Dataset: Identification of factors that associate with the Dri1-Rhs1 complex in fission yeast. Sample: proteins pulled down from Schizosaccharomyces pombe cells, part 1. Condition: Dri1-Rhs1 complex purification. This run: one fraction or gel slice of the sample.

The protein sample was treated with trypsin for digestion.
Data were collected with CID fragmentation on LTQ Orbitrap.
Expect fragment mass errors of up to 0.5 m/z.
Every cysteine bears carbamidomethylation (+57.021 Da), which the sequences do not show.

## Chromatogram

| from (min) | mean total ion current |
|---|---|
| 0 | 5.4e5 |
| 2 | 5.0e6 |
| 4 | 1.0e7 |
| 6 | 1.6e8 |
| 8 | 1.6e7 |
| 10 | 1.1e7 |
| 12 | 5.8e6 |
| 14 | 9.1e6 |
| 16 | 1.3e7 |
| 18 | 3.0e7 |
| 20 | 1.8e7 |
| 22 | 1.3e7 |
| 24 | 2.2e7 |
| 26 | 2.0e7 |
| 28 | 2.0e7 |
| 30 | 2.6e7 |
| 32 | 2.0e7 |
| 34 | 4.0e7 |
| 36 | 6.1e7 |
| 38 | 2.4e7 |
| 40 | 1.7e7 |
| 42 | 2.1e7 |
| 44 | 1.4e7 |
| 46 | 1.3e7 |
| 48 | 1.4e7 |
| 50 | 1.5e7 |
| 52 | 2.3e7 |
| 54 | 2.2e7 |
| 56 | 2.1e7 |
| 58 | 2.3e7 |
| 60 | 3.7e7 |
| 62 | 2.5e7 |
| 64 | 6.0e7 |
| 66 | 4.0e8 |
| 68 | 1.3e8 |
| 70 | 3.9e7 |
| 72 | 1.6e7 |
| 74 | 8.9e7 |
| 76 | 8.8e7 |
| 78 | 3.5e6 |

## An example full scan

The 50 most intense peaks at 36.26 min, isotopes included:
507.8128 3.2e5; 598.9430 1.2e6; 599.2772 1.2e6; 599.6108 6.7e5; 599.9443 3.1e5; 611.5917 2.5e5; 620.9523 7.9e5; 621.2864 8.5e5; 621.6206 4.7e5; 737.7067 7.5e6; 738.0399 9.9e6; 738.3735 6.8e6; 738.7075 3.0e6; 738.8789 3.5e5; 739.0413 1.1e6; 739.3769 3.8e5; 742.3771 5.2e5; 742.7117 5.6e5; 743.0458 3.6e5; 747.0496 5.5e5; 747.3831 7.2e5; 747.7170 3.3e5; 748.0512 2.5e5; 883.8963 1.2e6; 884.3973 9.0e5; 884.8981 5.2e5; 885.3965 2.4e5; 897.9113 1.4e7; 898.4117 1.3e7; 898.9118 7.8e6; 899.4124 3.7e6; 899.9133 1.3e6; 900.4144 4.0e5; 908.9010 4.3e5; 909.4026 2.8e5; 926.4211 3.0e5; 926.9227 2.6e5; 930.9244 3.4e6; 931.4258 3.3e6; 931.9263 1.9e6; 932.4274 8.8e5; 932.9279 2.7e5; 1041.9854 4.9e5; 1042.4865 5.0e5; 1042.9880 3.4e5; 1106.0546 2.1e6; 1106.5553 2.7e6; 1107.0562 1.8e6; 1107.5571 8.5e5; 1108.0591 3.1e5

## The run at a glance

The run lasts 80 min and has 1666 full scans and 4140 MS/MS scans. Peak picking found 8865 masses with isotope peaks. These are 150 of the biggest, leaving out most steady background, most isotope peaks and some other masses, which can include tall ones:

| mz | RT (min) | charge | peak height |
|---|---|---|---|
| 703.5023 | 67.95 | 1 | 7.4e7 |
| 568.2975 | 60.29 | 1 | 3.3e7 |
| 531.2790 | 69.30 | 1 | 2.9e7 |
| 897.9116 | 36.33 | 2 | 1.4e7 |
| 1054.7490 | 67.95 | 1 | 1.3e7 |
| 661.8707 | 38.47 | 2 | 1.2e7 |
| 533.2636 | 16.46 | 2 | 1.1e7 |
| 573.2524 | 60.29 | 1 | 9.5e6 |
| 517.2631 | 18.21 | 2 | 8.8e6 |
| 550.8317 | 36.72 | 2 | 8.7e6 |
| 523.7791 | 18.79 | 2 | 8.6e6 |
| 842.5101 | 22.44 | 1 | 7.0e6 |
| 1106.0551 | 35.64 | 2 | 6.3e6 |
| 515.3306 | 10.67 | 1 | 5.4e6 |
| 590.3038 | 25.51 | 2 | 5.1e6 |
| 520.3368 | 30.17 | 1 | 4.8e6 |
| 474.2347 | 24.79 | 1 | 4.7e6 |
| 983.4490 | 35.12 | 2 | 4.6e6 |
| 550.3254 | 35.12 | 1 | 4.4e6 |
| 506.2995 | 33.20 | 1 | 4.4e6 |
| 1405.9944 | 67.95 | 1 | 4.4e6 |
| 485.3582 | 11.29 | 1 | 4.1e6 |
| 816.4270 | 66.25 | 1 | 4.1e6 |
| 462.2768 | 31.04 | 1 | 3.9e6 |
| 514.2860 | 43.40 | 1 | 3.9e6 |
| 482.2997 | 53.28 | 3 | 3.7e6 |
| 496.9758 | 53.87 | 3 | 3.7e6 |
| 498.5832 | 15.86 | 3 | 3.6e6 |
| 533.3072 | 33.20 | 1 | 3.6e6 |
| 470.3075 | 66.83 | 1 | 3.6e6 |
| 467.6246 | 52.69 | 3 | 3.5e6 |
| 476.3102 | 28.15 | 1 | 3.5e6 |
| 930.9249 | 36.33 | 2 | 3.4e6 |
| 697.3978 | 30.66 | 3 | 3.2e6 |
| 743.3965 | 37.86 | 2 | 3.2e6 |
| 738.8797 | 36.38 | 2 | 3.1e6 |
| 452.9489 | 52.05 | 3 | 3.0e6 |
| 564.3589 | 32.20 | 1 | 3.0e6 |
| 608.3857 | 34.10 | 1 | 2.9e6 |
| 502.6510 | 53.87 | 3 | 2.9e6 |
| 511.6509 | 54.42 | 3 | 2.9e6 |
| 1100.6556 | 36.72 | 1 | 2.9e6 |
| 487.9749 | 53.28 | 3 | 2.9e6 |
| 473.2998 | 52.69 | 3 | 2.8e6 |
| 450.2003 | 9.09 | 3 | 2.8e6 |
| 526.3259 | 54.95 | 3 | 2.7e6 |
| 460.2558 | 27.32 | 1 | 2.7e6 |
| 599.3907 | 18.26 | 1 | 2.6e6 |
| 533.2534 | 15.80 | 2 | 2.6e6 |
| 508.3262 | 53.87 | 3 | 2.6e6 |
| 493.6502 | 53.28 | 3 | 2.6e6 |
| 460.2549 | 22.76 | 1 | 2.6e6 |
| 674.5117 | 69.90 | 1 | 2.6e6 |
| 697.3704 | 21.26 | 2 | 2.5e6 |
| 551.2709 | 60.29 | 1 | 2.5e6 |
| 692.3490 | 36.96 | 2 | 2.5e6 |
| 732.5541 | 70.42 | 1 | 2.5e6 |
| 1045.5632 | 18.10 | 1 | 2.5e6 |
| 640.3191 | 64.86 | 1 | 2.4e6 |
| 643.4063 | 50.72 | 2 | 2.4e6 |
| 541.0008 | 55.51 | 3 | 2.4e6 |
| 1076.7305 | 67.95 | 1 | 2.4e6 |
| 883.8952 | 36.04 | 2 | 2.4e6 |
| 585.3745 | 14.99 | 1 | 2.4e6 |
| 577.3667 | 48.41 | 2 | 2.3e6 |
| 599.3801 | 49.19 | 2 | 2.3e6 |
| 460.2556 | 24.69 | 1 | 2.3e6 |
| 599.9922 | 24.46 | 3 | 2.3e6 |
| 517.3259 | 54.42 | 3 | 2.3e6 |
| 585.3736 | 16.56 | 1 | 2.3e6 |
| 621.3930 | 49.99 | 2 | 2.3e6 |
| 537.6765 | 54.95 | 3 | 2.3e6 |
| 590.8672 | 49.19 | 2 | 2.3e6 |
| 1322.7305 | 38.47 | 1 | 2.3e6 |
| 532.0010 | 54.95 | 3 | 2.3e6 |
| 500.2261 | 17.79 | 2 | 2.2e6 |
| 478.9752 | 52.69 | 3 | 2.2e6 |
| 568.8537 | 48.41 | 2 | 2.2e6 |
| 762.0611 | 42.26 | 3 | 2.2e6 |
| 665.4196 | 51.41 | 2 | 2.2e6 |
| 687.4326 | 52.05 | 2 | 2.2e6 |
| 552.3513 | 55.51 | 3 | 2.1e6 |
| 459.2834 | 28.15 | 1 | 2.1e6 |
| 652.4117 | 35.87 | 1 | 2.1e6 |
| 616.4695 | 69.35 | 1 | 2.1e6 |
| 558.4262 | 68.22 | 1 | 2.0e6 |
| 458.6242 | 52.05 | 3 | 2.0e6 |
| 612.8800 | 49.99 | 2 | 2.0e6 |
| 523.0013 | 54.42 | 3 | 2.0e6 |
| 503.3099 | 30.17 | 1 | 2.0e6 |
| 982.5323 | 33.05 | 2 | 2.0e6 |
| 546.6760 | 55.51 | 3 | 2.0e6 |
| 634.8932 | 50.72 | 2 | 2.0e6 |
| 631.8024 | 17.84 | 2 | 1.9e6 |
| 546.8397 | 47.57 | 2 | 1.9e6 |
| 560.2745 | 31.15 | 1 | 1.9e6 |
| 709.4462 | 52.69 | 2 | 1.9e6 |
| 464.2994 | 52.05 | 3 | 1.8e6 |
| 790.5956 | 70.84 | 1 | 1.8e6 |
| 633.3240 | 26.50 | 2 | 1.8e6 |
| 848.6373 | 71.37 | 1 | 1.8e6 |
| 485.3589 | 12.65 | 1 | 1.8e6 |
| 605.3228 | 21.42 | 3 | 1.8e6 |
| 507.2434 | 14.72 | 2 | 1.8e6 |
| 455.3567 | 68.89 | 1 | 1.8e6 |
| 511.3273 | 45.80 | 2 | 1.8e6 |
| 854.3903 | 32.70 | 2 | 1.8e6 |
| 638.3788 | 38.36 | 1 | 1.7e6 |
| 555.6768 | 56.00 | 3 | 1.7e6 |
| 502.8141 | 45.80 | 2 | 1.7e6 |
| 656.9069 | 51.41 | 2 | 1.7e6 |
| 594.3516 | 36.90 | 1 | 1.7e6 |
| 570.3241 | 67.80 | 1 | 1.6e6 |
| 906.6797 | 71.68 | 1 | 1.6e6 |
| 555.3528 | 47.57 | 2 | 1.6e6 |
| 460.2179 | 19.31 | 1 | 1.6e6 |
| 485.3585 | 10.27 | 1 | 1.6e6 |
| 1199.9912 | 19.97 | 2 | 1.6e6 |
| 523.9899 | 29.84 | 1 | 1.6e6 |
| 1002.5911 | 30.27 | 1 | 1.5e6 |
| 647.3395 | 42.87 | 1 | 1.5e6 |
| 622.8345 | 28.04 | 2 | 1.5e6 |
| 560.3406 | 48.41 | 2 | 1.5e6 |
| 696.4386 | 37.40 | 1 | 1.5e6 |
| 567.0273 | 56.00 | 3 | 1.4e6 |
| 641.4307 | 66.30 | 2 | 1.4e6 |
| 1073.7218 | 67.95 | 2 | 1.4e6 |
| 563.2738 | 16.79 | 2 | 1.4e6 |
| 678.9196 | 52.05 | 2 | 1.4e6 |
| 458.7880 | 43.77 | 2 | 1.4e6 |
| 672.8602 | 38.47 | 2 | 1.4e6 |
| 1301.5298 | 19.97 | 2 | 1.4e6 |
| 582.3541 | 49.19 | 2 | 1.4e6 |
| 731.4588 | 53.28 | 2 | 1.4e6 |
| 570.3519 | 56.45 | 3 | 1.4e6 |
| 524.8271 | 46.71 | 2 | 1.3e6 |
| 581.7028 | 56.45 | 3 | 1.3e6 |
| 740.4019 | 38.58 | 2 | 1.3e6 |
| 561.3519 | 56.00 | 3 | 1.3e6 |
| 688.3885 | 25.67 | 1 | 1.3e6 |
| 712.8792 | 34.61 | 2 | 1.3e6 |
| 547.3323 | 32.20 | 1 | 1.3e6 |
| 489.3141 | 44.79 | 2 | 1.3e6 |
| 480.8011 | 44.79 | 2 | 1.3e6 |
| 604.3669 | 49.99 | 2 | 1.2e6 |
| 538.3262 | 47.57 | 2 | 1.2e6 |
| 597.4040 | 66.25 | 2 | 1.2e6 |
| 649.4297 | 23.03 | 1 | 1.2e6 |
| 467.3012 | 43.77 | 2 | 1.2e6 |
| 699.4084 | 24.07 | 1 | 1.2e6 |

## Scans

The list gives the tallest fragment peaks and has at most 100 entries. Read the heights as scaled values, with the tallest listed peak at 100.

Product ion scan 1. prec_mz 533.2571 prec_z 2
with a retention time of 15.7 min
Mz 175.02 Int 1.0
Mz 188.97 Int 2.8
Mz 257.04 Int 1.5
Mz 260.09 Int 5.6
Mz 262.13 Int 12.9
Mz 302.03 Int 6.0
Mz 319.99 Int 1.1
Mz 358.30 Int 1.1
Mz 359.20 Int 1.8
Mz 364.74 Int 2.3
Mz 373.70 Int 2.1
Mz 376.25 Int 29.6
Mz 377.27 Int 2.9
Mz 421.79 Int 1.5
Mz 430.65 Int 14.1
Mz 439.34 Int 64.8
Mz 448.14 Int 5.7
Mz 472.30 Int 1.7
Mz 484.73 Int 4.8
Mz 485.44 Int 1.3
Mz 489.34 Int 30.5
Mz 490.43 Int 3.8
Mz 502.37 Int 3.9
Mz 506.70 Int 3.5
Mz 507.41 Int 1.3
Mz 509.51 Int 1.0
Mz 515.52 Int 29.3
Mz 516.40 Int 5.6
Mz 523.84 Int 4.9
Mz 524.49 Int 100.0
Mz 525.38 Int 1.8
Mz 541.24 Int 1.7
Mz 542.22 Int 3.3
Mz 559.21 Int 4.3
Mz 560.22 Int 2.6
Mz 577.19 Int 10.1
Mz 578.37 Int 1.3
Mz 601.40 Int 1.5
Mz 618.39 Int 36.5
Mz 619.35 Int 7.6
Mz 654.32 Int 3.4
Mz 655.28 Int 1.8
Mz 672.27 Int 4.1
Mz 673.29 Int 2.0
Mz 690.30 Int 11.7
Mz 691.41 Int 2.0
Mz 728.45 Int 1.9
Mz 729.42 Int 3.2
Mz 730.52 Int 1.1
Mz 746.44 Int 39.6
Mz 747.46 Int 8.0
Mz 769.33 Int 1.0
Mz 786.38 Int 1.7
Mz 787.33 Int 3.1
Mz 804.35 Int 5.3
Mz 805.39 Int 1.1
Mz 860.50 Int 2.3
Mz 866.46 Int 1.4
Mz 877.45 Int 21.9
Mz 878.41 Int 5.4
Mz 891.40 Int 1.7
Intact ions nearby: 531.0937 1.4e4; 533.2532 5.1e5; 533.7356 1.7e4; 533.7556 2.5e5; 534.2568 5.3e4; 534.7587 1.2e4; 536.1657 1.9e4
Putative IDs: {"STMQELNSR": "99%"}
Source protein: Keratin, type I cytoskeletal 9 (KRT9, P35527, Homo sapiens) (or a close relative), a common contaminant
Ion assignments: {"b2": 188.97, "y2": 262.13, "b3-18": 302.03, "y6(2+)": 373.70, "y3": 376.25, "y3 13C": 377.27, "y7(2+)": 439.34, "b4": 448.14, "y4": 489.34, "y4 13C": 490.43, "parent-18(2+)": 524.49, "b5-18": 559.21, "b5": 577.19, "b5 13C": 578.37, "y5": 618.39, "y5 13C": 619.35, "b6-18": 672.27, "b6": 690.30, "b6 13C": 691.41, "y6-17": 729.42, "y6-17 13C": 730.52, "y6": 746.44, "y6 13C": 747.46, "b7-17": 787.33, "b7": 804.35, "b7 13C": 805.39, "y7": 877.45, "y7 13C": 878.41}

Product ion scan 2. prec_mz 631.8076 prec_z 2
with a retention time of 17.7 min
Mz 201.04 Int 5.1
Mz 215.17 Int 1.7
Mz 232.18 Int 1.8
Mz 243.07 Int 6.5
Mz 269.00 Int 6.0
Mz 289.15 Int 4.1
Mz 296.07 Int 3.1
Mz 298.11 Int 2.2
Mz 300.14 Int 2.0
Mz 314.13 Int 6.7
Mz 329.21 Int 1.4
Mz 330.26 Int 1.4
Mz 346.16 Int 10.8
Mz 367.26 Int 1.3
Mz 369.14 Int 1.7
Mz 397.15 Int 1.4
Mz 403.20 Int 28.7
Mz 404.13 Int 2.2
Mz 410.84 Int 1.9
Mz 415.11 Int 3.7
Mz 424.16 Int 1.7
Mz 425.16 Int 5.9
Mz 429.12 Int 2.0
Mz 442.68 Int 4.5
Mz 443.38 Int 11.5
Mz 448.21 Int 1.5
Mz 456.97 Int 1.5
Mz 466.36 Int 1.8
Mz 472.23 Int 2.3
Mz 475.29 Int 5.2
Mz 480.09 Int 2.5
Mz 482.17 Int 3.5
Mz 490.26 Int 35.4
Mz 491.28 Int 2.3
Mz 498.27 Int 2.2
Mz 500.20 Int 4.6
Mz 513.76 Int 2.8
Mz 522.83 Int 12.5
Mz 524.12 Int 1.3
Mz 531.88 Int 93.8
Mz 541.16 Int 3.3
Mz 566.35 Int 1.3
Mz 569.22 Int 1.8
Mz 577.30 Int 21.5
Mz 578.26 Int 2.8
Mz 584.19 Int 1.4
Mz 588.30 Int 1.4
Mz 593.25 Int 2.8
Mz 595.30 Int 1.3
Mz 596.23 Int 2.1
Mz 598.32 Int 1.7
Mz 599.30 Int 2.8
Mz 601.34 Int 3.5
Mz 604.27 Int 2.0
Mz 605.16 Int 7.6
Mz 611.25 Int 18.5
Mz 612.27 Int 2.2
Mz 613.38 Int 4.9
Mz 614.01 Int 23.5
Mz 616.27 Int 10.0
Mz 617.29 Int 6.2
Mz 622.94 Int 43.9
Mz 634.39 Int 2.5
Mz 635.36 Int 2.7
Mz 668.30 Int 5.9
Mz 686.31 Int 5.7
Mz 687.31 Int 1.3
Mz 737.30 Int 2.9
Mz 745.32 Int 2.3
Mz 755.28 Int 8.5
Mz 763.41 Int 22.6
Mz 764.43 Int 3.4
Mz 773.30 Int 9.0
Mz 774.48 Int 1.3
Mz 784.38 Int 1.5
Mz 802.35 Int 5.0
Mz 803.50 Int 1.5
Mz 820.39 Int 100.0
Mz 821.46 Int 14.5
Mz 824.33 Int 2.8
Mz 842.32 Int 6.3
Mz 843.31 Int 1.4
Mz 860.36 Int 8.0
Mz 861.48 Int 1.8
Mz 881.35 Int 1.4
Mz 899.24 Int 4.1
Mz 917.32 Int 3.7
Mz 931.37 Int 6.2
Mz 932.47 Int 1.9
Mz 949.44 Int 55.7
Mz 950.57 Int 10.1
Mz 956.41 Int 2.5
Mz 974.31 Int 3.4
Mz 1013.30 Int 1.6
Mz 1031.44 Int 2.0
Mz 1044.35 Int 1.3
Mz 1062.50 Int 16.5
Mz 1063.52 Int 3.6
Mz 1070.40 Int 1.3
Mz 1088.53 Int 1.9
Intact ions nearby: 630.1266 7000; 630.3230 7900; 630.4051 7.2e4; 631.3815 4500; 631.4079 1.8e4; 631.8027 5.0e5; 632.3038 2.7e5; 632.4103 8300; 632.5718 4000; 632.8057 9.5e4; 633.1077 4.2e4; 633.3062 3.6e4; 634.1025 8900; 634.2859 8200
Putative IDs: {"SLLEGEGSSGGGGR": "99%"}
Source protein: Keratin, type I cytoskeletal 10 (KRT10, P13645, Homo sapiens) (or a close relative), a common contaminant
Ion assignments: {"b2": 201.04, "y3": 289.15, "b3": 314.13, "y4": 346.16, "y5": 403.20, "y5 13C": 404.13, "b4": 443.38, "y11(2+)": 475.29, "y6": 490.26, "y6 13C": 491.28, "b5": 500.20, "y12-18(2+)": 522.83, "y12(2+)": 531.88, "y7": 577.30, "y7 13C": 578.26, "a6": 601.34, "b6-18": 611.25, "b6-18 13C": 612.27, "y8-18": 616.27, "parent-18(2+)": 622.94, "y8": 634.39, "b7-18": 668.30, "b7": 686.31, "b7 13C": 687.31, "b8-18": 755.28, "y9": 763.41, "y9 13C": 764.43, "b8": 773.30, "b8 13C": 774.48, "y10-18": 802.35, "y10-18 13C": 803.50, "y10": 820.39, "y10 13C": 821.46, "b9-18": 842.32, "b9-18 13C": 843.31, "b9": 860.36, "b9 13C": 861.48, "y11-18": 931.37, "y11": 949.44, "y11 13C": 950.57, "b11-18": 956.41, "b12": 1031.44, "y12": 1062.50, "y12 13C": 1063.52}

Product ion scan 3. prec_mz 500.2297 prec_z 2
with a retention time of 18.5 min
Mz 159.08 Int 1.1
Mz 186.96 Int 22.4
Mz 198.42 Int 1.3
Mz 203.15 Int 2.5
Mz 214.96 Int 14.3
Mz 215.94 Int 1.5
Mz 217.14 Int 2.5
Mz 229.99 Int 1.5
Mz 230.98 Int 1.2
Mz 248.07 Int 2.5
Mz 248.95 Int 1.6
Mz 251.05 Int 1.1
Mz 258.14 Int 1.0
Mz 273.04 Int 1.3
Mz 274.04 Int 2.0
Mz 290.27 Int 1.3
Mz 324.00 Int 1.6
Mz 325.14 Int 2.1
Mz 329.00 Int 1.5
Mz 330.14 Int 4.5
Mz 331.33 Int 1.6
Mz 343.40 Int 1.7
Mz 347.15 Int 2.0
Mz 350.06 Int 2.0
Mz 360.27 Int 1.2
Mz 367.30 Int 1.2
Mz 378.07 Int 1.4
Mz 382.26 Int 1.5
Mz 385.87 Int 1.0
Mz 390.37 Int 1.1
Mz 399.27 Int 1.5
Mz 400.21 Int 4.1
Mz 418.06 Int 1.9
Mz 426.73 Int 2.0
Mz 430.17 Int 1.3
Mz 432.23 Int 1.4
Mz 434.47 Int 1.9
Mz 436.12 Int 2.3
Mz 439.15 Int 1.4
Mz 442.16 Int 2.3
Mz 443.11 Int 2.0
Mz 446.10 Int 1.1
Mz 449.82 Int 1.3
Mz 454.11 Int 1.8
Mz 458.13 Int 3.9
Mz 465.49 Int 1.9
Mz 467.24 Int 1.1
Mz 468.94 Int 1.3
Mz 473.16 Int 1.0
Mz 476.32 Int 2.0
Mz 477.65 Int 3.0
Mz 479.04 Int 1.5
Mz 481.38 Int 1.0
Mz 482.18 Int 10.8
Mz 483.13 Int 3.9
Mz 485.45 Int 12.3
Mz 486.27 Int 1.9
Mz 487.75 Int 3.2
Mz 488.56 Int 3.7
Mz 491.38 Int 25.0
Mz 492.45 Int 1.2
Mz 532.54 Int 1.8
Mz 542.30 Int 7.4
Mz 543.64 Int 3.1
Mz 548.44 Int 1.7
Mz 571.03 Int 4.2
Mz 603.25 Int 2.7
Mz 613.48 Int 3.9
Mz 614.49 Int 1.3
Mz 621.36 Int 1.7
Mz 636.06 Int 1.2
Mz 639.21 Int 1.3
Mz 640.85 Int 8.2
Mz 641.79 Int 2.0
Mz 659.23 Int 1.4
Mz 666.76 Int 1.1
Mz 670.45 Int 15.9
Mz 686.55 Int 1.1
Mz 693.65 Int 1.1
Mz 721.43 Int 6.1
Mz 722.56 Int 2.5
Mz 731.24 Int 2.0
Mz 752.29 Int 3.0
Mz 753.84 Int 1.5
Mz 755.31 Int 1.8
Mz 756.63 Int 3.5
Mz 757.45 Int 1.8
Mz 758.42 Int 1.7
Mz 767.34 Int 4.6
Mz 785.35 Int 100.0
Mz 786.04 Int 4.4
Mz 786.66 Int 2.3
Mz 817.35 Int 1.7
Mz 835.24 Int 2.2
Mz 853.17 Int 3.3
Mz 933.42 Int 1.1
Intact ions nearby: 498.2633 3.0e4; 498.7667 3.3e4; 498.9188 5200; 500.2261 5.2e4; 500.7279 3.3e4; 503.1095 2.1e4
Putative IDs: {"DVDGAYMTK": "99%"}
Source protein: Keratin, type II cytoskeletal 1 (KRT1, P04264, Homo sapiens) (or a close relative), a common contaminant
Ion assignments: {"a2": 186.96, "b2": 214.96, "y2": 248.07, "b3": 330.14, "b5": 458.13, "parent-18(2+)": 491.38, "y4": 542.30, "b6-18": 603.25, "y5": 613.48, "y5 13C": 614.49, "y6": 670.45, "b7": 752.29, "y7-18": 767.34, "y7": 785.35, "b8-18": 835.24, "b8": 853.17}

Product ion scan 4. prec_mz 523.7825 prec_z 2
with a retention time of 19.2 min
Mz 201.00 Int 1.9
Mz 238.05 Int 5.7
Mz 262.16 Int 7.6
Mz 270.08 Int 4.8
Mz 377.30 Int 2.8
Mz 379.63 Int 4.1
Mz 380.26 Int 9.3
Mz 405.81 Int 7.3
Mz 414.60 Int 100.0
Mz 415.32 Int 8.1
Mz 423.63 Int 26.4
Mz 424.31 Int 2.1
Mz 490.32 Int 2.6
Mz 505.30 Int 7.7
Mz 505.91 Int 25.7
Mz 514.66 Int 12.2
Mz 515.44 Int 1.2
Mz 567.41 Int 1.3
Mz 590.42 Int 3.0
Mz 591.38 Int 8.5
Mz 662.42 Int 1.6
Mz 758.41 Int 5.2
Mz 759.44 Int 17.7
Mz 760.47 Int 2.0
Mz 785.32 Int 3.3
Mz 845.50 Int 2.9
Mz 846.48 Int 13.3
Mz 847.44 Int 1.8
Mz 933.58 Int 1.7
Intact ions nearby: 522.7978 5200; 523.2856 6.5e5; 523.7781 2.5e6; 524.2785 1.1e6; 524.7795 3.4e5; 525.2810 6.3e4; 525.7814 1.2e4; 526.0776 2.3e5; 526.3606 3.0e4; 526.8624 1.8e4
Putative IDs: {"LSSPATLN[+0.9840]SR": "99%"}
Source protein: Trypsin (P00761, Sus scrofa), a common contaminant
Ion assignments: {"y2": 262.16, "b3-18": 270.08, "y3": 377.30, "y7(2+)": 380.26, "y8-18(2+)": 414.60, "y8(2+)": 423.63, "y4": 490.32, "parent-18(2+)": 514.66, "y5": 591.38, "y6": 662.42, "y7": 759.44, "y7 13C": 760.47, "b8": 785.32, "y8": 846.48, "y8 13C": 847.44}

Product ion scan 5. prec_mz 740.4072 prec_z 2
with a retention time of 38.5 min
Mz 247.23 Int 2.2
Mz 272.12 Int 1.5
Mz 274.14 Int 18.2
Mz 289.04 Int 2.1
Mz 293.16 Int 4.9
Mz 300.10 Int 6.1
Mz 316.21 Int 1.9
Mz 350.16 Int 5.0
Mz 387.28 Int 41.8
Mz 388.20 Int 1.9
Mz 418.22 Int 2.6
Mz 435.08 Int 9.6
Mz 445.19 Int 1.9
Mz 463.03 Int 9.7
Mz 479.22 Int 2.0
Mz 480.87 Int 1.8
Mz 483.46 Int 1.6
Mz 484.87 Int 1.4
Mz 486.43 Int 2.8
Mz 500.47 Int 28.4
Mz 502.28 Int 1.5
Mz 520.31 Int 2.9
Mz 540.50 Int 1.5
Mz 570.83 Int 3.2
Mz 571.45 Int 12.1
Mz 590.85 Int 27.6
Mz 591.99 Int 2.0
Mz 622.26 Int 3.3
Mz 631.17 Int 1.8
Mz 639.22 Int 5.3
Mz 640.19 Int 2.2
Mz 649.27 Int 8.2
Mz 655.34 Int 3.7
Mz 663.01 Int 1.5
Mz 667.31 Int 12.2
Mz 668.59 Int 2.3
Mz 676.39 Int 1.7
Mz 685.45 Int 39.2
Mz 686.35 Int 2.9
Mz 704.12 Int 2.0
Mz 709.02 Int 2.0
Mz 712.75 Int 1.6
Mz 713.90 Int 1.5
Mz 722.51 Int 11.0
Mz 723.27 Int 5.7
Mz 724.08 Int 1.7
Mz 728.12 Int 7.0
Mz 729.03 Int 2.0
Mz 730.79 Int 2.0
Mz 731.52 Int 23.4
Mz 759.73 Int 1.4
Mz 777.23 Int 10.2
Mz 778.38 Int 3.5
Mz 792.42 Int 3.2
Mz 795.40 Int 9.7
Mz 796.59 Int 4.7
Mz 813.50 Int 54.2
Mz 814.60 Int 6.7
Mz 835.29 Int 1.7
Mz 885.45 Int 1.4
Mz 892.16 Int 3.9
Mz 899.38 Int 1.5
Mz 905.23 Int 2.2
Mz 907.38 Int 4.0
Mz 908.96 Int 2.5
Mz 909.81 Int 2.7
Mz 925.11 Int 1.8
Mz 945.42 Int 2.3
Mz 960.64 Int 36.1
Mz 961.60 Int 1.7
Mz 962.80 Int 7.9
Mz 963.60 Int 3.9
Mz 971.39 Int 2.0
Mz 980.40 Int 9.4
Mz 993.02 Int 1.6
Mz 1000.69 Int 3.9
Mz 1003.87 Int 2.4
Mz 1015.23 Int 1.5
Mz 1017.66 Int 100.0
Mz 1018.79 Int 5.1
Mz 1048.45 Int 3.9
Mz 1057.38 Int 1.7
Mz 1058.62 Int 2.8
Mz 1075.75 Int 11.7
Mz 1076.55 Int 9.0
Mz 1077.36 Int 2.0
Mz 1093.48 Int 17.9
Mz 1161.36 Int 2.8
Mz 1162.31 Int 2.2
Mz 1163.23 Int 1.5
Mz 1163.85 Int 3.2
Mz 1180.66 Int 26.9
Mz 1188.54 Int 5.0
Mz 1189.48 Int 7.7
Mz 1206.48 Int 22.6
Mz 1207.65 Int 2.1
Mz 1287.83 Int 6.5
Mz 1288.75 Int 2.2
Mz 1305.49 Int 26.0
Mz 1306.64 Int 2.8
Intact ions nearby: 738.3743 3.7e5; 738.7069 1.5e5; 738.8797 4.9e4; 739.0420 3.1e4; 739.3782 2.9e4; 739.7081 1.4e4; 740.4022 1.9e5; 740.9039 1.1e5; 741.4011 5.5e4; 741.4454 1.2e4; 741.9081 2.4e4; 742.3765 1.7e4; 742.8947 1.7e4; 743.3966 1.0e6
Putative IDs: {"LGEYGFQNALIVR": "50%", "LGEYGFQNAILVR": "50%"}
Source protein: Albumin (ALB, P02769, Bos taurus), a common contaminant
Ion assignments (first sequence): {"y2": 274.14, "b3": 300.10, "y3": 387.28, "y3 13C": 388.20, "a4": 435.08, "b4": 463.03, "y4": 500.47, "b5": 520.31, "y5": 571.45, "y10(2+)": 590.85, "b6-18": 649.27, "y11(2+)": 655.34, "b6": 667.31, "y6": 685.45, "y6 13C": 686.35, "parent-18(2+)": 731.52, "b7-18": 777.23, "b7": 795.40, "y7": 813.50, "y7 13C": 814.60, "y8": 960.64, "y8 13C": 961.60, "b9": 980.40, "y9-17": 1000.69, "y9": 1017.66, "y9 13C": 1018.79, "b10": 1093.48, "y10": 1180.66, "b11-18": 1188.54, "b11-17": 1189.48, "b11": 1206.48, "b11 13C": 1207.65, "b12": 1305.49, "b12 13C": 1306.64}

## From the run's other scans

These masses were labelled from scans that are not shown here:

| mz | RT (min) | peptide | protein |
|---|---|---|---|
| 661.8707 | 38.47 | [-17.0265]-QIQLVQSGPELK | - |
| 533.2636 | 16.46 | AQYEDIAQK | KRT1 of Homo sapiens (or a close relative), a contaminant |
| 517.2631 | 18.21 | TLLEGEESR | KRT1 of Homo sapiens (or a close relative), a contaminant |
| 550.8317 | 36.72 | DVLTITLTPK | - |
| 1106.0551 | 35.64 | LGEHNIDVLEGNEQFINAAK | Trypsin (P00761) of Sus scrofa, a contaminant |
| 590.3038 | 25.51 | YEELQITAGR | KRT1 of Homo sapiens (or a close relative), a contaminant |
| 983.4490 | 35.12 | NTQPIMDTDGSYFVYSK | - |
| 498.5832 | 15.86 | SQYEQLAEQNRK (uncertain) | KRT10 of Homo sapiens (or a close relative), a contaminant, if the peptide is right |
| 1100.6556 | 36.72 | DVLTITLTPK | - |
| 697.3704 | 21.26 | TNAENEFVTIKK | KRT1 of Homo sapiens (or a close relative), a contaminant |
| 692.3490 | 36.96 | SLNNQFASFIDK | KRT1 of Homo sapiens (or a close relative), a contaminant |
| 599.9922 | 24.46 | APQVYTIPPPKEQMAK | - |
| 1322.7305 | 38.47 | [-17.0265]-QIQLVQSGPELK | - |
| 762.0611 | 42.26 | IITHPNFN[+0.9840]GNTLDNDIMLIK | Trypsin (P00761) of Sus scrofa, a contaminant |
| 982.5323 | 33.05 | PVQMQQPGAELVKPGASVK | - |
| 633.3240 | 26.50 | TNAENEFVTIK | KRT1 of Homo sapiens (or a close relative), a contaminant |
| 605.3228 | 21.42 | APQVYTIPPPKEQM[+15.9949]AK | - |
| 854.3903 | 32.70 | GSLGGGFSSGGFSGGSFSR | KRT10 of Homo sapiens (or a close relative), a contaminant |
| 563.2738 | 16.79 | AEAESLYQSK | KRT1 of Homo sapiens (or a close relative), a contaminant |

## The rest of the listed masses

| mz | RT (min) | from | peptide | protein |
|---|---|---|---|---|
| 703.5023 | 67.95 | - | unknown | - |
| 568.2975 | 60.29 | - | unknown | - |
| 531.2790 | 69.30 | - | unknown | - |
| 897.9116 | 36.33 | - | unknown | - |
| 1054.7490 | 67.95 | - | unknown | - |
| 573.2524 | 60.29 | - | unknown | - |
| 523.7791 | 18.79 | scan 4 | LSSPATLN[+0.9840]SR | Trypsin (P00761) of Sus scrofa, a contaminant |
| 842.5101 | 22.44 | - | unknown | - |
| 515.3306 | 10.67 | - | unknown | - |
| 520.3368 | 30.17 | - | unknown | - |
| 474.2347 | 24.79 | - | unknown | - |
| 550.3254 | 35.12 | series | probably an ethoxylated polymer, in a series 44.026 Da apart in neutral mass | - |
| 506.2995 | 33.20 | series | probably an ethoxylated polymer, in a series 44.026 Da apart in neutral mass | - |
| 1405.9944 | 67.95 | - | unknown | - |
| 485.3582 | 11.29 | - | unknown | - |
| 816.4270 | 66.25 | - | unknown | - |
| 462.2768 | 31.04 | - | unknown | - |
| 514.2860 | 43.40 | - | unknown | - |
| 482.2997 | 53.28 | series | probably an ethoxylated polymer, in a series 44.026 Da apart in neutral mass | - |
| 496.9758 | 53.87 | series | probably an ethoxylated polymer, in a series 44.026 Da apart in neutral mass | - |
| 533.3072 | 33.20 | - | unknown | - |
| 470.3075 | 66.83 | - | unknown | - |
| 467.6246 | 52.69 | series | probably an ethoxylated polymer, in a series 44.026 Da apart in neutral mass | - |
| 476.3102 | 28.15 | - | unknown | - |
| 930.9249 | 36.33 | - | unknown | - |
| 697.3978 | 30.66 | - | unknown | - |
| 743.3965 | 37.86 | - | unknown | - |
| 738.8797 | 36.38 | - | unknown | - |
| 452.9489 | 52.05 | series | probably an ethoxylated polymer, in a series 44.026 Da apart in neutral mass | - |
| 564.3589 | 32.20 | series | probably an ethoxylated polymer, in a series 44.026 Da apart in neutral mass | - |
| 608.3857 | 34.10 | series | probably an ethoxylated polymer, in a series 44.026 Da apart in neutral mass | - |
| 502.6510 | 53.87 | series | probably an ethoxylated polymer, in a series 44.026 Da apart in neutral mass | - |
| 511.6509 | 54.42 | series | probably an ethoxylated polymer, in a series 44.026 Da apart in neutral mass | - |
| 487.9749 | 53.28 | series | probably an ethoxylated polymer, in a series 44.026 Da apart in neutral mass | - |
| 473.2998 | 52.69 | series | probably an ethoxylated polymer, in a series 44.026 Da apart in neutral mass | - |
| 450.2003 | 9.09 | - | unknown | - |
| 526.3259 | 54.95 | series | probably an ethoxylated polymer, in a series 44.026 Da apart in neutral mass | - |
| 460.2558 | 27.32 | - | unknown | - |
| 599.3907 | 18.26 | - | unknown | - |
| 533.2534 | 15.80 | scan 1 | STMQELNSR | KRT9 of Homo sapiens (or a close relative), a contaminant |
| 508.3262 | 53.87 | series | probably an ethoxylated polymer, in a series 44.026 Da apart in neutral mass | - |
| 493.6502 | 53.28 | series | probably an ethoxylated polymer, in a series 44.026 Da apart in neutral mass | - |
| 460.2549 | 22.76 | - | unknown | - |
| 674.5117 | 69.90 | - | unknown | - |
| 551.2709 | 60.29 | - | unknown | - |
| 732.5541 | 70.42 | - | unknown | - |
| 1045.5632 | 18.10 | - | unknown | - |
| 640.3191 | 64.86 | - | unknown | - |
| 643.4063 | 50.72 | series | probably an ethoxylated polymer, in a series 44.026 Da apart in neutral mass | - |
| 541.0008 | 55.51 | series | probably an ethoxylated polymer, in a series 44.026 Da apart in neutral mass | - |
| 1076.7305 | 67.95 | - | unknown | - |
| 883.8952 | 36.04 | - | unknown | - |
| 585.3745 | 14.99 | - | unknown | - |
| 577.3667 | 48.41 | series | probably an ethoxylated polymer, in a series 44.026 Da apart in neutral mass | - |
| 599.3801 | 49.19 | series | probably an ethoxylated polymer, in a series 44.026 Da apart in neutral mass | - |
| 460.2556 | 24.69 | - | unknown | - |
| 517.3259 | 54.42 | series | probably an ethoxylated polymer, in a series 44.026 Da apart in neutral mass | - |
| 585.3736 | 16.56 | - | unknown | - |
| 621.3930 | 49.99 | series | probably an ethoxylated polymer, in a series 44.026 Da apart in neutral mass | - |
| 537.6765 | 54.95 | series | probably an ethoxylated polymer, in a series 44.026 Da apart in neutral mass | - |
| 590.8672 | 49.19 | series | probably an ethoxylated polymer, in a series 44.026 Da apart in neutral mass | - |
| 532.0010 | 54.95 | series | probably an ethoxylated polymer, in a series 44.026 Da apart in neutral mass | - |
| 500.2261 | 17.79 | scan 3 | DVDGAYMTK | KRT1 of Homo sapiens (or a close relative), a contaminant |
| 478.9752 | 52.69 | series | probably an ethoxylated polymer, in a series 44.026 Da apart in neutral mass | - |
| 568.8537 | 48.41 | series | probably an ethoxylated polymer, in a series 44.026 Da apart in neutral mass | - |
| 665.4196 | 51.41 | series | probably an ethoxylated polymer, in a series 44.026 Da apart in neutral mass | - |
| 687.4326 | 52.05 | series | probably an ethoxylated polymer, in a series 44.026 Da apart in neutral mass | - |
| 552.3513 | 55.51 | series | probably an ethoxylated polymer, in a series 44.026 Da apart in neutral mass | - |
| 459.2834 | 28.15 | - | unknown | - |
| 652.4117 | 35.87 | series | probably an ethoxylated polymer, in a series 44.026 Da apart in neutral mass | - |
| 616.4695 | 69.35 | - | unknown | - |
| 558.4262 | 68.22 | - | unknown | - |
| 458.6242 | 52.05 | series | probably an ethoxylated polymer, in a series 44.026 Da apart in neutral mass | - |
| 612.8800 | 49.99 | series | probably an ethoxylated polymer, in a series 44.026 Da apart in neutral mass | - |
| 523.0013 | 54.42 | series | probably an ethoxylated polymer, in a series 44.026 Da apart in neutral mass | - |
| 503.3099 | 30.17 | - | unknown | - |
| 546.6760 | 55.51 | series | probably an ethoxylated polymer, in a series 44.026 Da apart in neutral mass | - |
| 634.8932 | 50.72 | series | probably an ethoxylated polymer, in a series 44.026 Da apart in neutral mass | - |
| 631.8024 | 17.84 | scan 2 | SLLEGEGSSGGGGR | KRT10 of Homo sapiens (or a close relative), a contaminant |
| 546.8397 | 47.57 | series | probably an ethoxylated polymer, in a series 44.026 Da apart in neutral mass | - |
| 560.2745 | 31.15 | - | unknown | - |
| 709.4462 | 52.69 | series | probably an ethoxylated polymer, in a series 44.026 Da apart in neutral mass | - |
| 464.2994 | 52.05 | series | probably an ethoxylated polymer, in a series 44.026 Da apart in neutral mass | - |
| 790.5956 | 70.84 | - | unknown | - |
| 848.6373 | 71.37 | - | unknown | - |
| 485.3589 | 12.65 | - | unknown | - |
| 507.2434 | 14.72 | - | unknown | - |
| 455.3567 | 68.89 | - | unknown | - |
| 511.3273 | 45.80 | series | probably an ethoxylated polymer, in a series 44.026 Da apart in neutral mass | - |
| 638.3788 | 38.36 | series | probably an ethoxylated polymer, in a series 44.026 Da apart in neutral mass | - |
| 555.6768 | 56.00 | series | probably an ethoxylated polymer, in a series 44.026 Da apart in neutral mass | - |
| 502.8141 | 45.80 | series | probably an ethoxylated polymer, in a series 44.026 Da apart in neutral mass | - |
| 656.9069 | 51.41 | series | probably an ethoxylated polymer, in a series 44.026 Da apart in neutral mass | - |
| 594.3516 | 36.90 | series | probably an ethoxylated polymer, in a series 44.026 Da apart in neutral mass | - |
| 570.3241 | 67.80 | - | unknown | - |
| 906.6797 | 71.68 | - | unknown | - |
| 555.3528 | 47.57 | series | probably an ethoxylated polymer, in a series 44.026 Da apart in neutral mass | - |
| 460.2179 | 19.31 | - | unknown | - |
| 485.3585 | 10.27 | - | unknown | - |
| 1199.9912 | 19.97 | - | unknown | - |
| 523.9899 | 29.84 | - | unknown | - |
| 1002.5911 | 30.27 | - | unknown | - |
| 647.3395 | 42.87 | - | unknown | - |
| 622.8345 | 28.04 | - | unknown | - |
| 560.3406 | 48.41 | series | probably an ethoxylated polymer, in a series 44.026 Da apart in neutral mass | - |
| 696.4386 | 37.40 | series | probably an ethoxylated polymer, in a series 44.026 Da apart in neutral mass | - |
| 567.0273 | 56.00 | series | probably an ethoxylated polymer, in a series 44.026 Da apart in neutral mass | - |
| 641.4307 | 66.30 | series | probably an ethoxylated polymer, in a series 44.026 Da apart in neutral mass | - |
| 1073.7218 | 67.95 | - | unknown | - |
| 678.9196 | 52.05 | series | probably an ethoxylated polymer, in a series 44.026 Da apart in neutral mass | - |
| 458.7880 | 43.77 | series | probably an ethoxylated polymer, in a series 44.026 Da apart in neutral mass | - |
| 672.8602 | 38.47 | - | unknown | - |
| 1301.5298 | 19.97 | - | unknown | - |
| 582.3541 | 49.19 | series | probably an ethoxylated polymer, in a series 44.026 Da apart in neutral mass | - |
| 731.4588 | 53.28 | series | probably an ethoxylated polymer, in a series 44.026 Da apart in neutral mass | - |
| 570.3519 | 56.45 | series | probably an ethoxylated polymer, in a series 44.026 Da apart in neutral mass | - |
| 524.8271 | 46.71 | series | probably an ethoxylated polymer, in a series 44.026 Da apart in neutral mass | - |
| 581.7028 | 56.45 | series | probably an ethoxylated polymer, in a series 44.026 Da apart in neutral mass | - |
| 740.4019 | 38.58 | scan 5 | LGEYGFQNALIVR (I or L uncertain) | ALB of Bos taurus, a contaminant |
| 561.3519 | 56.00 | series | probably an ethoxylated polymer, in a series 44.026 Da apart in neutral mass | - |
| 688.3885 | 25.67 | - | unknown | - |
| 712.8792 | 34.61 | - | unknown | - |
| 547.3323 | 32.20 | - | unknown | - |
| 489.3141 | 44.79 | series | probably an ethoxylated polymer, in a series 44.026 Da apart in neutral mass | - |
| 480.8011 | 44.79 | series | probably an ethoxylated polymer, in a series 44.026 Da apart in neutral mass | - |
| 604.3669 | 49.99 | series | probably an ethoxylated polymer, in a series 44.026 Da apart in neutral mass | - |
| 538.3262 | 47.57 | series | probably an ethoxylated polymer, in a series 44.026 Da apart in neutral mass | - |
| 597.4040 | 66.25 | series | probably an ethoxylated polymer, in a series 44.026 Da apart in neutral mass | - |
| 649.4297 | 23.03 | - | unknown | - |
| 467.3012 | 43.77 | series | probably an ethoxylated polymer, in a series 44.026 Da apart in neutral mass | - |
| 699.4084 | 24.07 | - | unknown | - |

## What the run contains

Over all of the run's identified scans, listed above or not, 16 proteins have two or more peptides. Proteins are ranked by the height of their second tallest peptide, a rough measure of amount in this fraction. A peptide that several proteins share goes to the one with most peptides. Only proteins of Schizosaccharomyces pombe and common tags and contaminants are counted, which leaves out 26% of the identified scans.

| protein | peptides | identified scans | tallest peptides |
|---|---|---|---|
| Trypsin (P00761, Sus scrofa), a common contaminant | 7 | 66 | 5.4e7 1.9e7 2.2e6 |
| Keratin, type II cytoskeletal 1 (KRT1, P04264, Homo sapiens), a common contaminant | 48 | 143 | 1.2e7 1.1e7 8.8e6 |
| Keratin, type I cytoskeletal 9 (KRT9, P35527, Homo sapiens), a common contaminant | 26 | 67 | 5.1e6 4.9e6 2.6e6 |
| Keratin, type I cytoskeletal 10 (KRT10, P13645, Homo sapiens), a common contaminant | 30 | 55 | 3.6e6 3.0e6 2.4e6 |
| Albumin (ALB, P02769, Bos taurus), a common contaminant | 35 | 79 | 3.2e6 2.5e6 1.6e6 |
| Keratin, type II cytoskeletal 2 epidermal (KRT2, P35908, Homo sapiens), a common contaminant | 29 | 38 | 1.8e6 1.0e6 7.6e5 |
| Hornerin (HRNR, Q86YZ3, Homo sapiens), a common contaminant | 25 | 39 | 2.0e6 7.4e5 2.5e5 |
| Keratin, type I cytoskeletal 14 (KRT14, P02533, Homo sapiens), a common contaminant | 9 | 11 | 4.2e5 3.4e5 2.6e5 |
| Keratin, type II cytoskeletal 5 (KRT5, P13647, Homo sapiens), a common contaminant | 5 | 5 | 4.1e5 2.9e5 2.4e5 |
| Keratin, type II cytoskeletal 6A (KRT6A, P02538, Homo sapiens), a common contaminant | 7 | 9 | 2.7e5 2.5e5 2.2e5 |
| General negative regulator of transcription subunit 1 (not1, P87112) | 5 | 5 | 2.1e5 8.9e4 8.1e4 |
| Small ribosomal subunit protein eS17A (rps1701, O42984) | 2 | 2 | 1.1e5 8.8e4 |
| RNA-binding protein involved in heterochromatin assembly dri1 (dri1, O13801) | 3 | 3 | 1.4e5 8.4e4 0 |
| Small ribosomal subunit protein eS1B (rps102, O94438) | 5 | 5 | 1.3e5 6.5e4 6.5e4 |
| Filaggrin-2 (FLG2, Q5D862, Homo sapiens), a common contaminant | 2 | 3 | 8.3e4 4.1e4 |
| Large ribosomal subunit protein eL37B (rpl3702, P05733) | 2 | 2 | 2.7e4 2.6e4 |